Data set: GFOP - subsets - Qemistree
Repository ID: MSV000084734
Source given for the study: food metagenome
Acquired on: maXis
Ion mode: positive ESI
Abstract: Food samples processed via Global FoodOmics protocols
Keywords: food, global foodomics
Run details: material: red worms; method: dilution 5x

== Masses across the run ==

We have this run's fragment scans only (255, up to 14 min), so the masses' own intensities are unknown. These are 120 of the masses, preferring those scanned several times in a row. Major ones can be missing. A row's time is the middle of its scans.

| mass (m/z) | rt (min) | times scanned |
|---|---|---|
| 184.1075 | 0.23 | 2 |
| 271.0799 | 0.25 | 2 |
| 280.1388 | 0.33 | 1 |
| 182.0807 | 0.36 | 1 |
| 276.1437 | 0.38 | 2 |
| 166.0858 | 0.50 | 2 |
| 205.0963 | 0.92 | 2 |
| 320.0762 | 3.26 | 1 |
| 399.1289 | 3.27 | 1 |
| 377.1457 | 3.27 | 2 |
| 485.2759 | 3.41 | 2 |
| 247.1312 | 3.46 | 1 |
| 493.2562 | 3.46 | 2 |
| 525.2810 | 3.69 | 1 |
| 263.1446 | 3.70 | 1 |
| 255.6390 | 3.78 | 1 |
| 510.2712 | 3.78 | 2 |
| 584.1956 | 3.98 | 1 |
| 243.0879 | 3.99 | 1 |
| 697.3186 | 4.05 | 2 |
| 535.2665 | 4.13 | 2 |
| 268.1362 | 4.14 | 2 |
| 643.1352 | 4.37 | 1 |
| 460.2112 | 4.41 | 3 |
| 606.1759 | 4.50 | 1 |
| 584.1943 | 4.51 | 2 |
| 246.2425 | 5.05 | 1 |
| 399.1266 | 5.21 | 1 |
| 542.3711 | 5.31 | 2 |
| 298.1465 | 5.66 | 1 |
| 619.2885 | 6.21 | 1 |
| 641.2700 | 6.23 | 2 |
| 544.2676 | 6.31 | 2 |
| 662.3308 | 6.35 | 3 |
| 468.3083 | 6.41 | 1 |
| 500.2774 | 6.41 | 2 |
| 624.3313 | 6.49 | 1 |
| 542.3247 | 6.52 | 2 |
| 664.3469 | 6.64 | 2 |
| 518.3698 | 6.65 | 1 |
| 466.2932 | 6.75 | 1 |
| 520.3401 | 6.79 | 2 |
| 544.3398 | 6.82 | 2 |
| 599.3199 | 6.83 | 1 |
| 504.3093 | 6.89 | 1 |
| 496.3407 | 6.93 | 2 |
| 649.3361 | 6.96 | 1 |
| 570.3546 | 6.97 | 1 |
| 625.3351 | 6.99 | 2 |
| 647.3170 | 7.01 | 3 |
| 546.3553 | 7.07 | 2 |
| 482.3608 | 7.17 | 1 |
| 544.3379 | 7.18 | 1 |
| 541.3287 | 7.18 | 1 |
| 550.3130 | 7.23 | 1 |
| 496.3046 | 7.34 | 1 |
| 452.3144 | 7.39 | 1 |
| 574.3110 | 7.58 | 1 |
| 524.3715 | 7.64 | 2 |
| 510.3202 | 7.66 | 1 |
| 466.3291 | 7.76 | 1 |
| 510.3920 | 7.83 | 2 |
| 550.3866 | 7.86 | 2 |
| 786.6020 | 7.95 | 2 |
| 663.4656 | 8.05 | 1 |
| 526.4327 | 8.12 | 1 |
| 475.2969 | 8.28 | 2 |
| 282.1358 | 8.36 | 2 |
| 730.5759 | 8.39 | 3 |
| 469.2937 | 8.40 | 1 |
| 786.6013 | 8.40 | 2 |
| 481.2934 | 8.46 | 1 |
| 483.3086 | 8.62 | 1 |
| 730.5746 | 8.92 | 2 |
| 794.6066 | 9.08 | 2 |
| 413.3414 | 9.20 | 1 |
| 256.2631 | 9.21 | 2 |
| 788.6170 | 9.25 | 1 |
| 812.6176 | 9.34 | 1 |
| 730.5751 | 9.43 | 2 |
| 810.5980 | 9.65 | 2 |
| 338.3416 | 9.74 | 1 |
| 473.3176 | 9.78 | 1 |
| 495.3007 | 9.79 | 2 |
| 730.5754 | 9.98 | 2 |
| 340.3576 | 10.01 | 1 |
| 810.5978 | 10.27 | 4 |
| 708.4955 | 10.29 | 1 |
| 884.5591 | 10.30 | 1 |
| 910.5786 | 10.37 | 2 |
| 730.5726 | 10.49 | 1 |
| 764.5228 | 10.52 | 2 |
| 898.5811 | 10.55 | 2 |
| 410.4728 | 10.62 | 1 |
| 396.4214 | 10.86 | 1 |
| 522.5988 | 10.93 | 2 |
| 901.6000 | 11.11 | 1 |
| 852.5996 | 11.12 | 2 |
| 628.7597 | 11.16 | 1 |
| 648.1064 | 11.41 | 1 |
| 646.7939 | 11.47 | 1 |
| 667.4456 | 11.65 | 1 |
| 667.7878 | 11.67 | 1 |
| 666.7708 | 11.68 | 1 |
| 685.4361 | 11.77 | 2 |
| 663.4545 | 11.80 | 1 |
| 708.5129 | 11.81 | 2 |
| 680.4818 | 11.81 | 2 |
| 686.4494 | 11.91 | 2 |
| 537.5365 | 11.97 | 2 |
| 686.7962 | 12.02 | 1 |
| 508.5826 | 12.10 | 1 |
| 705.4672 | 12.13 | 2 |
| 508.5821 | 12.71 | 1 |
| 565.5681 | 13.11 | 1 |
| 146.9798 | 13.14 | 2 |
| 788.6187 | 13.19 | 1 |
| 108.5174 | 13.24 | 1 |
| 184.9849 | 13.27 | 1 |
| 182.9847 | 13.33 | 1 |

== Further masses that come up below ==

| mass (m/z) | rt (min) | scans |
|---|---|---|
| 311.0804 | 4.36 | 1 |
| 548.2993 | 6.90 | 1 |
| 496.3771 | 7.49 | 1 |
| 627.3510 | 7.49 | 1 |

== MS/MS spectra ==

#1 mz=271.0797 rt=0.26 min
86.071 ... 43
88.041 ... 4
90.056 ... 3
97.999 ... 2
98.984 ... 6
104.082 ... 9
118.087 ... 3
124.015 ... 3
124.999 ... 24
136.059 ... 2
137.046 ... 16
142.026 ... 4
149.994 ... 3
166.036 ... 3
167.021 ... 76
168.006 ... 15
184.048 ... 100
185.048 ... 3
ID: Likely Lombricine, NC(N)=NCCOP(=O)(O)OCC(N)C(=O)O (C6H15N4O6P, [M+H]+). Estimated probability 0.73. Likely class: Carboxylic acids and derivatives.
Assigned peaks:
- 86.071 C3H8N3+ (loss of C3H8NO6P)
- 98.984 H4O4P+ (loss of C6H12N4O2)
- 104.082 C3H10N3O+ (loss of C3H6NO5P)
- 124.999 C4HN2O3+
- 137.046 C5H5N4O+
- 142.026 C2H9NO4P+ (loss of C4H7N3O2)
- 167.021 C3H8N2O4P+ (loss of C3H8N2O2)
- 168.006 C3H7NO5P+ (loss of C3H9N3O)
- 184.048 C3H11N3O4P+ (loss of C3H5NO2)
Structure candidates for C6H15N4O6P [M+H]+, most likely first:
- Lombricine, NC(N)=NCCOP(=O)(O)OCC(N)C(=O)O 0.73
- something else 0.27

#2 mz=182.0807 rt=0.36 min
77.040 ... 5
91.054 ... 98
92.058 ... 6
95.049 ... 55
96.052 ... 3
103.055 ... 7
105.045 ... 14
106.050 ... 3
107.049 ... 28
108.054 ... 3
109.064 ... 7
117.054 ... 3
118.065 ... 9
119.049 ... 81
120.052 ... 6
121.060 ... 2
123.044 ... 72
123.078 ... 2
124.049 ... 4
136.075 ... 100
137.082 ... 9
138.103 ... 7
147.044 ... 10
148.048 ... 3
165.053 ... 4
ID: [M+H]+ of Tyrosine (C9H11NO3); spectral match. NC(Cc1ccc(O)cc1)C(=O)O. (Organic acids and derivatives > Carboxylic acids and derivatives).
Assigned peaks:
- 91.054 C7H7+ benzyl/tropylium
- 95.049 C6H7O+ (loss of C3H5NO2)
- 103.055 C8H7+ (loss of CH5NO3)
- 107.049 C7H7O+ hydroxybenzyl
- 109.064 C7H9O+ (loss of C2H3NO2)
- 117.054 C5H9O3+ (loss of C4H3N)
- 118.065 C8H8N+ (loss of CH2O2 + H2O)
- 119.049 C8H7O+ (loss of CH5NO2)
- 123.044 C7H7O2+ (loss of C2H5NO)
- 136.075 C8H10NO+ tyrosine immonium
- 147.044 C9H7O2+ (loss of H2O + NH3)

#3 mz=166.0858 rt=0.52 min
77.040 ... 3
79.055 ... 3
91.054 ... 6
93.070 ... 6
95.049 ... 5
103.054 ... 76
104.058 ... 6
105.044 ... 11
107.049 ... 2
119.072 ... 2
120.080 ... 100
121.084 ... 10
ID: [M+H]+, C9H11NO2, NC(Cc1ccccc1)C(=O)O, Phenylalanine [level 2]. Class: Organic acids and derivatives / Carboxylic acids and derivatives.
Assigned peaks:
- 79.055 C6H7+ (loss of C3H5NO2)
- 91.054 C7H7+ benzyl/tropylium
- 93.070 C7H9+ (loss of C2H3NO2)
- 95.049 C6H7O+ (loss of C3H5NO)
- 103.054 C8H7+ (loss of CH5NO2)
- 120.080 C8H10N+ phenylalanine immonium

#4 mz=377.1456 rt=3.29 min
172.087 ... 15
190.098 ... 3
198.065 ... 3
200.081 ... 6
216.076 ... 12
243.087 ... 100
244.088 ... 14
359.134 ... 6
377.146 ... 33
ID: Neutral formula C17H20N4O6 ([M+H]+); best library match Riboflavin, SMILES Cc1cc2nc3c(=O)[nH]c(=O)nc-3n(CC(O)C(O)C(O)CO)c2cc1C. Regioisomers cannot be ruled out by MS2.
Assigned peaks:
- 172.087 C10H10N3+
- 198.065 C11H8N3O+ (loss of C6H13NO5)
- 200.081 C11H10N3O+ (loss of C6H11NO5)
- 359.134 C17H19N4O5+ (loss of H2O)
- 377.146 C17H21N4O6+ precursor

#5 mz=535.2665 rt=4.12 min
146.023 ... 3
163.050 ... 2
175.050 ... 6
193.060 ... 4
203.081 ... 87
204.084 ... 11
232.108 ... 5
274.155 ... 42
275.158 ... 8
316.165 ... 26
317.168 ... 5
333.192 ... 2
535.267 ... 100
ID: Likely Otaplimastat, CC(=O)N(CCCCNCCCn1c(=O)[nH]c2ccccc2c1=O)CCCn1c(=O)[nH]c2ccccc2c1=O (C28H34N6O5, [M+H]+). Estimated probability 0.77. Likely class: Diazanaphthalenes.
Assigned peaks:
- 175.050 C9H7N2O2+
- 193.060 C9H9N2O3+
- 203.081 C11H11N2O2+
- 232.108 C12H14N3O2+
- 274.155 C15H20N3O2+
- 316.165 C17H22N3O3+
- 535.267 C28H35N6O5+ precursor
Structure candidates for C28H34N6O5 [M+H]+, most likely first:
- Otaplimastat, CC(=O)N(CCCCNCCCn1c(=O)[nH]c2ccccc2c1=O)CCCn1c(=O)[nH]c2ccccc2c1=O 0.77
- something else 0.23

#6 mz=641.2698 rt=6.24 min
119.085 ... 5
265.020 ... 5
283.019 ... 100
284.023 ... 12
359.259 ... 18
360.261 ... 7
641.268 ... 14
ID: A weak lead: LPI 20:5, C29H47O12P, [M+Na]+. Estimated probability 0.67.
Assigned peaks:
- 119.085 C9H11+
- 283.019 C6H13NaO9P+
- 359.259 C23H35O3+
- 641.268 C29H47NaO12P+ precursor

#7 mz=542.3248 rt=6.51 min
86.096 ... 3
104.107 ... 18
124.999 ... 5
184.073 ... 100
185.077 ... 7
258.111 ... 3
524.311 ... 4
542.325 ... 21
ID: lysophosphatidylcholine; LPC 20:5; C28H48NO7P; [M+H]+.
Assigned peaks:
- 104.107 C5H14NO+
- 124.999 C2H6O4P+
- 184.073 C5H15NO4P+
- 542.325 C28H49NO7P+ precursor

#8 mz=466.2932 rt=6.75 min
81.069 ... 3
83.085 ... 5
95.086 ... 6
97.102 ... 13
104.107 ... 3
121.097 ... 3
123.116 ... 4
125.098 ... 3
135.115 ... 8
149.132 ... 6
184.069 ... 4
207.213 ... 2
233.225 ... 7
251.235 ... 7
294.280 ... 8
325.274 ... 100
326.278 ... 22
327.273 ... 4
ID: Lipid: LPE 17:1 (C22H44NO7P, [M+H]+).
Assigned peaks:
- 83.085 C6H11+
- 95.086 C7H11+
- 149.132 C11H17+
- 233.225 C17H29+
- 294.280 C19H36NO+ (loss of C3H9O6P)
- 325.274 C20H37O3+ (loss of C2H8NO4P)

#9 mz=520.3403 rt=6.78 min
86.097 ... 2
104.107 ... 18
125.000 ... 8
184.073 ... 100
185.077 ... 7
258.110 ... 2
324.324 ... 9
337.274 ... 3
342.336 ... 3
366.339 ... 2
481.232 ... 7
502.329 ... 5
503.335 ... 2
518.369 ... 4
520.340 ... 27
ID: LPC 18:2, C26H50NO7P, [M+H]+; lysophosphatidylcholine by its class-specific fragments. The chain is known only by its carbons and double bonds.
Assigned peaks:
- 104.107 C5H14NO+
- 125.000 C2H6O4P+
- 184.073 C5H15NO4P+
- 502.329 C26H49NO6P+ (loss of H2O)
- 520.340 C26H51NO7P+ precursor

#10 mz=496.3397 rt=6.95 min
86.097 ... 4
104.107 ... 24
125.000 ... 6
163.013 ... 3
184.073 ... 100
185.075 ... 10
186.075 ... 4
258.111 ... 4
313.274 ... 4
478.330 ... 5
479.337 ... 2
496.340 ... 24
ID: Level 3: LPC 16:0 | C24H50NO7P | [M+H]+.
Assigned peaks:
- 104.107 C5H14NO+
- 125.000 C2H6O4P+
- 184.073 C5H15NO4P+
- 478.330 C24H49NO6P+ (loss of H2O)
- 496.340 C24H51NO7P+ precursor

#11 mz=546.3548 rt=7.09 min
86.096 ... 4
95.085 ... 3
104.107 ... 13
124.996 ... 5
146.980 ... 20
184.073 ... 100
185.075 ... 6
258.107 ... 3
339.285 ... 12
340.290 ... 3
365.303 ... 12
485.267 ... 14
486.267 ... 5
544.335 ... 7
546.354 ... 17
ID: Likely the lipid LPC 20:3 (C28H52NO7P, [M+H]+). Estimated probability 0.71.
Assigned peaks:
- 86.096 C5H12N+
- 104.107 C5H14NO+
- 184.073 C5H15NO4P+
- 365.303 C23H41O3+ (loss of C5H12NO4P)
- 546.354 C28H53NO7P+ precursor

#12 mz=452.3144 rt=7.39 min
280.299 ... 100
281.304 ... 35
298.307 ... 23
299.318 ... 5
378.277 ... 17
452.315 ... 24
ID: A weak lead: LPE O-17:1, C22H46NO6P, [M+H]+. Estimated probability 0.84.
Assigned peaks:
- 280.299 C19H38N+ (loss of C3H9O6P)
- 378.277 C19H41NO4P+ (loss of C3H6O2)
- 452.315 C22H47NO6P+ precursor

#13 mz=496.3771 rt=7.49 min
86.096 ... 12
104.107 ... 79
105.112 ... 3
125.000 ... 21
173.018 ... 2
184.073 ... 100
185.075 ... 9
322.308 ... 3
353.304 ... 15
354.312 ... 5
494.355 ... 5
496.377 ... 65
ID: A weak lead: LPC O-17:0, C25H54NO6P, [M+H]+. Estimated probability 0.67.
Assigned peaks:
- 86.096 C5H12N+
- 104.107 C5H14NO+
- 125.000 C2H6O4P+
- 184.073 C5H15NO4P+
- 353.304 C22H41O3+
- 496.377 C25H55NO6P+ precursor

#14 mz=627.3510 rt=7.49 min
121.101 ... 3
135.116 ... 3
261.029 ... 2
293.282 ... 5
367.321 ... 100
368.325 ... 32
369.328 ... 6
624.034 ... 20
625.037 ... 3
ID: A weak lead: LPI 20:1, C29H55O12P, [M+H]+. Estimated probability 0.65.
Assigned peaks:
- 367.321 C23H43O3+

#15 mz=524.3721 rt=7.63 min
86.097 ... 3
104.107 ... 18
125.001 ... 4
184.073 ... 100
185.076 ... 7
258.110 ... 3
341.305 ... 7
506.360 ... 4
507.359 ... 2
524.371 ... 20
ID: Lipid: LPC 18:0 (C26H54NO7P, [M+H]+).
Assigned peaks:
- 104.107 C5H14NO+
- 184.073 C5H15NO4P+
- 341.305 C21H41O3+ (loss of C5H14NO4P)
- 506.360 C26H53NO6P+ (loss of H2O)
- 524.371 C26H55NO7P+ precursor

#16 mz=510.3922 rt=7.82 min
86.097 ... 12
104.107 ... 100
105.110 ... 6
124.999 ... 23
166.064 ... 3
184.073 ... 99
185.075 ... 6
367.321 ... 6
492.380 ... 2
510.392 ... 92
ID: C26H56NO6P, seen as [M+H]+: LPC O-18:0. Branching and the place of the chain on the backbone are not determined.
Assigned peaks:
- 86.097 C5H12N+
- 104.107 C5H14NO+
- 124.999 C2H6O4P+
- 184.073 C5H15NO4P+
- 492.380 C26H55NO5P+ (loss of H2O)
- 510.392 C26H57NO6P+ precursor

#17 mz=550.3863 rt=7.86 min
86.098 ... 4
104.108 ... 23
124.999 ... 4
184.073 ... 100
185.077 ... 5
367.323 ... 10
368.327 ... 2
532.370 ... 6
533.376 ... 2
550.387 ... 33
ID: Fragments are those of a lysophosphatidylcholine. Mass fits LPC 20:1, C28H56NO7P, as [M+H]+.
Assigned peaks:
- 104.108 C5H14NO+
- 184.073 C5H15NO4P+
- 367.323 C26H41N+•
- 550.387 C28H57NO7P+ precursor

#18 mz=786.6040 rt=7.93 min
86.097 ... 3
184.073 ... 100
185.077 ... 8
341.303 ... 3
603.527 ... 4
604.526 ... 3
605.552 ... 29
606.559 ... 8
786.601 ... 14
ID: Fragments are those of a phosphatidylcholine. Mass fits PC 36:2, C44H84NO8P, as [M+H]+.
Assigned peaks:
- 184.073 C5H15NO4P+
- 786.601 C44H85NO8P+ precursor

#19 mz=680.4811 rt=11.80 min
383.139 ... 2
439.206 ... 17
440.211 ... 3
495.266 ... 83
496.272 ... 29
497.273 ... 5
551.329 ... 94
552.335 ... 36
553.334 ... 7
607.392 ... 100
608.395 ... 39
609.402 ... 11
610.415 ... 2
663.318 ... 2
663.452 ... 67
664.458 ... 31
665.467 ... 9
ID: Likely Tris(2,4-di-tert-butylphenyl)phosphate, CC(C)(C)c1ccc(OP(=O)(Oc2ccc(C(C)(C)C)cc2C(C)(C)C)Oc2ccc(C(C)(C)C)cc2C(C)(C)C)c(C(C)(C)C)c1 (C42H63O4P, [M+NH4]+). Estimated probability 0.80.
Assigned peaks:
- 495.266 C30H40O4P+ (loss of C12H27N)
- 551.329 C34H48O4P+ (loss of C8H19N)
- 607.392 C38H56O4P+ (loss of C4H11N)
- 663.452 C42H64O4P+ (loss of NH3)
Structure candidates for C42H63O4P [M+NH4]+, most likely first:
- Tris(2,4-di-tert-butylphenyl)phosphate, CC(C)(C)c1ccc(OP(=O)(Oc2ccc(C(C)(C)C)cc2C(C)(C)C)Oc2ccc(C(C)(C)C)cc2C(C)(C)C)c(C(C)(C)C)c1 0.80
- something else 0.20

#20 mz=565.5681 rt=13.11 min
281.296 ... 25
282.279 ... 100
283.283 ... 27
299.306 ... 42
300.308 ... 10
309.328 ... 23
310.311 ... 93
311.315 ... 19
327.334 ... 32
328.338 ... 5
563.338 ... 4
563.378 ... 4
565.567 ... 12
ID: [M+H]+ of C36H72N2O2; a weak lead is N-[2-(hexadecanoylamino)ethyl]octadecanamide, CCCCCCCCCCCCCCCCCC(=O)NCCNC(=O)CCCCCCCCCCCCCCC or something close to it. Estimated probability 0.64. Likely class: Fatty Acyls.
Assigned peaks:
- 281.296 C18H37N2+
- 282.279 C18H36NO+
- 299.306 C18H39N2O+
- 309.328 C20H41N2+
- 310.311 C20H40NO+
- 565.567 C36H73N2O2+ precursor

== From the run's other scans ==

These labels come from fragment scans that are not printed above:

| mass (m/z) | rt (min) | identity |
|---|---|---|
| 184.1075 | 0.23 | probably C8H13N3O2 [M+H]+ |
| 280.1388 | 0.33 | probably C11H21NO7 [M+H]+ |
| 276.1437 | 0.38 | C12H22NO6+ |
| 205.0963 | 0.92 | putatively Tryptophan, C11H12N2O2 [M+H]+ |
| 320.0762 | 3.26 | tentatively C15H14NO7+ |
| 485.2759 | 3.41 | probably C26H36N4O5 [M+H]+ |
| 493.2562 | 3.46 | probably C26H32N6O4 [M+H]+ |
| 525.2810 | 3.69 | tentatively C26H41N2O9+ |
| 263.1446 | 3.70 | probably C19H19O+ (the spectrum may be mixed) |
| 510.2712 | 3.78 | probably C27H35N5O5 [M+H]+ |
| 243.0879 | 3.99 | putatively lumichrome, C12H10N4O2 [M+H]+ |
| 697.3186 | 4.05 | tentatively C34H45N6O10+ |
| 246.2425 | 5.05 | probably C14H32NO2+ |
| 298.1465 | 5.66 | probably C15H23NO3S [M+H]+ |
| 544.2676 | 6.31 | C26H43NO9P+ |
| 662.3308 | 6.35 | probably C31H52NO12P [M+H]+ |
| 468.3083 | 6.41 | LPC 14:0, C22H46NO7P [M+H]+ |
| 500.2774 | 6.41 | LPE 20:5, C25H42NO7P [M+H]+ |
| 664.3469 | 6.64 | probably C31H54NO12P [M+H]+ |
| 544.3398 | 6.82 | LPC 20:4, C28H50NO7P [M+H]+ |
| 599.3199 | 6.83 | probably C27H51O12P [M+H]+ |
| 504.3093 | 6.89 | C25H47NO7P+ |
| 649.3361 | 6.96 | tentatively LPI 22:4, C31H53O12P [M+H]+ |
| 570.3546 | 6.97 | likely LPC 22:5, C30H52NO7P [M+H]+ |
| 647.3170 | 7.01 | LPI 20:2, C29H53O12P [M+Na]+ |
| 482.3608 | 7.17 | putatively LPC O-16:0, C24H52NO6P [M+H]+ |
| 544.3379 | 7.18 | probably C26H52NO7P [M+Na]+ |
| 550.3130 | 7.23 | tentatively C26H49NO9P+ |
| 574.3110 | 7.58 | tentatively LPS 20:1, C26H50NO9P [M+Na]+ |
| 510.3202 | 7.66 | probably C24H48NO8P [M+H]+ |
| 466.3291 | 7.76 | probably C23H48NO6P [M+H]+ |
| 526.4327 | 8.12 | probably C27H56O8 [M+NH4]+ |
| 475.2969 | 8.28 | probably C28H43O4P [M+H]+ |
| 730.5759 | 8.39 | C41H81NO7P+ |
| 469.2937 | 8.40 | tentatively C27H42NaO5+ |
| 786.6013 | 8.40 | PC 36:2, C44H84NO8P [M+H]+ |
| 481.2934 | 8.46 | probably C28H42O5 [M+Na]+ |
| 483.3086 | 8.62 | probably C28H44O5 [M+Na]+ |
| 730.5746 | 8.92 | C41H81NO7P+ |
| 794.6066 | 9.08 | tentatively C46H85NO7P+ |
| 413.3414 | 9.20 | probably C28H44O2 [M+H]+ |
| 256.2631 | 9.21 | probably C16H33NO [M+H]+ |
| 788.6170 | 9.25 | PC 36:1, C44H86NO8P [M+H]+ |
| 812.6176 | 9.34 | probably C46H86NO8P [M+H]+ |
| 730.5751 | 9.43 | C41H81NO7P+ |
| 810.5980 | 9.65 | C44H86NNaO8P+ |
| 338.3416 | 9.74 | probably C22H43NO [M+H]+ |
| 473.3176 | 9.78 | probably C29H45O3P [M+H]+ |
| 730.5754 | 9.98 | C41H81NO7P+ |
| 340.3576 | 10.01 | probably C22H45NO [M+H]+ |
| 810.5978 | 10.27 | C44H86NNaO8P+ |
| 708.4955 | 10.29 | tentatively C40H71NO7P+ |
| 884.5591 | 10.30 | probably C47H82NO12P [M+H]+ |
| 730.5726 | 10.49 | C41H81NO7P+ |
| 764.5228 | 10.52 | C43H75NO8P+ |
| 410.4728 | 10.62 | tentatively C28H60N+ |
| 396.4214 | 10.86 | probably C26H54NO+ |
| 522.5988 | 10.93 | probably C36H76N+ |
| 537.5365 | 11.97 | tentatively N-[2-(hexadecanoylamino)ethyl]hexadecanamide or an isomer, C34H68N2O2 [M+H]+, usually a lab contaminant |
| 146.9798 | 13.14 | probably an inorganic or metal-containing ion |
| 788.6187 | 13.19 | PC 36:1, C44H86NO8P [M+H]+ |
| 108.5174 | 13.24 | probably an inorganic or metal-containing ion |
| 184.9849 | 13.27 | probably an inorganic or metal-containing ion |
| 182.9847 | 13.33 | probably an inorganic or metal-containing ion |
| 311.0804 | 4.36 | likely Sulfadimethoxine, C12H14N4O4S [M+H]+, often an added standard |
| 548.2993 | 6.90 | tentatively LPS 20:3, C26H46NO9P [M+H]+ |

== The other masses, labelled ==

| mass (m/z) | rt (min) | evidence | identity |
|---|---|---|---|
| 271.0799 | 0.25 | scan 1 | likely Lombricine, C6H15N4O6P [M+H]+ |
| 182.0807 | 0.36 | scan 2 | putatively Tyrosine, C9H11NO3 [M+H]+ |
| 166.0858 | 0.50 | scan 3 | putatively Phenylalanine, C9H11NO2 [M+H]+ |
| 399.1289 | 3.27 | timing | probably [M+Na]+ of the molecule that gives 377.1457 (putatively Riboflavin) |
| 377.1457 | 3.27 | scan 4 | putatively Riboflavin, C17H20N4O6 [M+H]+ |
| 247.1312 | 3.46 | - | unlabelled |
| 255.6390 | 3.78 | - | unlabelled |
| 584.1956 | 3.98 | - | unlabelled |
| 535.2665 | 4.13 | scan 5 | likely Otaplimastat, C28H34N6O5 [M+H]+ |
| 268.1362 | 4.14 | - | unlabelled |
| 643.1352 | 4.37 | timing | probably [2M+Na]+ of the molecule that gives 311.0804 (likely Sulfadimethoxine), often an added standard |
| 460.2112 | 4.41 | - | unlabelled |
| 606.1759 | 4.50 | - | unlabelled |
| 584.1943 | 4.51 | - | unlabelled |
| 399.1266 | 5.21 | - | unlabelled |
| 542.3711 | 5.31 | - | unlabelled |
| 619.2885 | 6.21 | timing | probably [M+H]+ of the molecule that gives 641.2700 (tentatively LPI 20:5) |
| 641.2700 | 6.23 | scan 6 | tentatively LPI 20:5, C29H47O12P [M+Na]+ |
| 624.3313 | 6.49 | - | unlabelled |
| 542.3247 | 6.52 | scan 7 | LPC 20:5, C28H48NO7P [M+H]+ |
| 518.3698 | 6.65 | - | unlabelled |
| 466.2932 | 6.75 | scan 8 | LPE 17:1, C22H44NO7P [M+H]+ |
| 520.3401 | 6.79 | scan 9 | LPC 18:2, C26H50NO7P [M+H]+ |
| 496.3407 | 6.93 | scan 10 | LPC 16:0, C24H50NO7P [M+H]+ |
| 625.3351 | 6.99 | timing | probably [M+H]+ of the molecule that gives 647.3170 (LPI 20:2) |
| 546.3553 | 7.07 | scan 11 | likely LPC 20:3, C28H52NO7P [M+H]+ |
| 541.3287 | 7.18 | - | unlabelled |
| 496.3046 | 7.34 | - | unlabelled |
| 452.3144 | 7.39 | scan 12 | tentatively LPE O-17:1, C22H46NO6P [M+H]+ |
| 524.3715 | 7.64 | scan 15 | LPC 18:0, C26H54NO7P [M+H]+ |
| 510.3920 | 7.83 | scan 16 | putatively LPC O-18:0, C26H56NO6P [M+H]+ |
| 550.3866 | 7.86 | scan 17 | LPC 20:1, C28H56NO7P [M+H]+ |
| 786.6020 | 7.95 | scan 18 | PC 36:2, C44H84NO8P [M+H]+ |
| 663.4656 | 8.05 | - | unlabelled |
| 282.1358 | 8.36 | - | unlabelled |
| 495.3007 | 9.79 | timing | probably [M+Na]+ of the molecule that gives 473.3176 (C29H45O3P) |
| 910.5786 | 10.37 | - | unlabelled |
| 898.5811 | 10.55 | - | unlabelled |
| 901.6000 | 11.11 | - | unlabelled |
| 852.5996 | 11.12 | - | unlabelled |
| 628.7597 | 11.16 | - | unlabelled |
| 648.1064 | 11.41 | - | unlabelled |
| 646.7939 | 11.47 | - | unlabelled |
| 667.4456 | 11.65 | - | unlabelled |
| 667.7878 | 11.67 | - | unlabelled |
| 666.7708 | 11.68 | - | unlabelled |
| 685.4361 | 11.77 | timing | probably [M+Na]+ of the molecule that gives 680.4818 (likely Tris(2,4-di-tert-butylphenyl)phosphate), usually a lab contaminant |
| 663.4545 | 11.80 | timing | probably [M+H]+ of the molecule that gives 680.4818 (likely Tris(2,4-di-tert-butylphenyl)phosphate), usually a lab contaminant |
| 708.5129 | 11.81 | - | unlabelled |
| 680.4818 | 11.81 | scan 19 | likely Tris(2,4-di-tert-butylphenyl)phosphate, C42H63O4P [M+NH4]+, usually a lab contaminant |
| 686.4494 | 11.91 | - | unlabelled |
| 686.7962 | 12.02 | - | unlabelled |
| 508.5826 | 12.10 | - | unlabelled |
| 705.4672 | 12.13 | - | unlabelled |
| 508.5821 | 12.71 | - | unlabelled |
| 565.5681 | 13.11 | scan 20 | tentatively N-[2-(hexadecanoylamino)ethyl]octadecanamide or an isomer, C36H72N2O2 [M+H]+, usually a lab contaminant |
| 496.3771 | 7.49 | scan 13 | tentatively LPC O-17:0, C25H54NO6P [M+H]+ |
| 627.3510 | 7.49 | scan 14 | tentatively LPI 20:1, C29H55O12P [M+H]+ |

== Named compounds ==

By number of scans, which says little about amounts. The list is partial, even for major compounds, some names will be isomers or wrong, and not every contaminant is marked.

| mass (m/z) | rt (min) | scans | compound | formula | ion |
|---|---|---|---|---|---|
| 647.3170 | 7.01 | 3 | LPI 20:2 | C29H53O12P | [M+Na]+ |
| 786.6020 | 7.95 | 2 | PC 36:2 | C44H84NO8P | [M+H]+ |
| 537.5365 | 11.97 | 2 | tentatively N-[2-(hexadecanoylamino)ethyl]hexadecanamide or an isomer, usually a lab contaminant | C34H68N2O2 | [M+H]+ |
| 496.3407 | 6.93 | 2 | LPC 16:0 | C24H50NO7P | [M+H]+ |
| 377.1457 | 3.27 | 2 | putatively Riboflavin | C17H20N4O6 | [M+H]+ |
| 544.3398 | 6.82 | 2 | LPC 20:4 | C28H50NO7P | [M+H]+ |
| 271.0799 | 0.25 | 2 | likely Lombricine | C6H15N4O6P | [M+H]+ |
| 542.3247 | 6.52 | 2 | LPC 20:5 | C28H48NO7P | [M+H]+ |
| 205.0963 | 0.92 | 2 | putatively Tryptophan | C11H12N2O2 | [M+H]+ |
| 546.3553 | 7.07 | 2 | likely LPC 20:3 | C28H52NO7P | [M+H]+ |
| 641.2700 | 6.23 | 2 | tentatively LPI 20:5 | C29H47O12P | [M+Na]+ |
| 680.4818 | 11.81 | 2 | likely Tris(2,4-di-tert-butylphenyl)phosphate, usually a lab contaminant | C42H63O4P | [M+NH4]+ |
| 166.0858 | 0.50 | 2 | putatively Phenylalanine | C9H11NO2 | [M+H]+ |
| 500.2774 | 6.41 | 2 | LPE 20:5 | C25H42NO7P | [M+H]+ |
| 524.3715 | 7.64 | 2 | LPC 18:0 | C26H54NO7P | [M+H]+ |
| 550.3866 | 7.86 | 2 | LPC 20:1 | C28H56NO7P | [M+H]+ |
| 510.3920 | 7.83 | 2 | putatively LPC O-18:0 | C26H56NO6P | [M+H]+ |
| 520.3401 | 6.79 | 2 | LPC 18:2 | C26H50NO7P | [M+H]+ |
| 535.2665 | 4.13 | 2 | likely Otaplimastat | C28H34N6O5 | [M+H]+ |
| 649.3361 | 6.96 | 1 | tentatively LPI 22:4 | C31H53O12P | [M+H]+ |
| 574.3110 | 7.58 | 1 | tentatively LPS 20:1 | C26H50NO9P | [M+Na]+ |
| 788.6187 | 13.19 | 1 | PC 36:1 | C44H86NO8P | [M+H]+ |
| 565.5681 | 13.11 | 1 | tentatively N-[2-(hexadecanoylamino)ethyl]octadecanamide or an isomer, usually a lab contaminant | C36H72N2O2 | [M+H]+ |
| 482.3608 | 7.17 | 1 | putatively LPC O-16:0 | C24H52NO6P | [M+H]+ |
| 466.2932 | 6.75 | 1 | LPE 17:1 | C22H44NO7P | [M+H]+ |
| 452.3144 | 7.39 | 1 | tentatively LPE O-17:1 | C22H46NO6P | [M+H]+ |
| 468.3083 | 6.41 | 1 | LPC 14:0 | C22H46NO7P | [M+H]+ |
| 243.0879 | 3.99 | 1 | putatively lumichrome | C12H10N4O2 | [M+H]+ |
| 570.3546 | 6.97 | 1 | likely LPC 22:5 | C30H52NO7P | [M+H]+ |
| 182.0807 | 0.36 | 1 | putatively Tyrosine | C9H11NO3 | [M+H]+ |
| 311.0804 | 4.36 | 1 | likely Sulfadimethoxine, often an added standard | C12H14N4O4S | [M+H]+ |
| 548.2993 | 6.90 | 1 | tentatively LPS 20:3 | C26H46NO9P | [M+H]+ |
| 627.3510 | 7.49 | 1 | tentatively LPI 20:1 | C29H55O12P | [M+H]+ |
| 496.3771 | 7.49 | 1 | tentatively LPC O-17:0 | C25H54NO6P | [M+H]+ |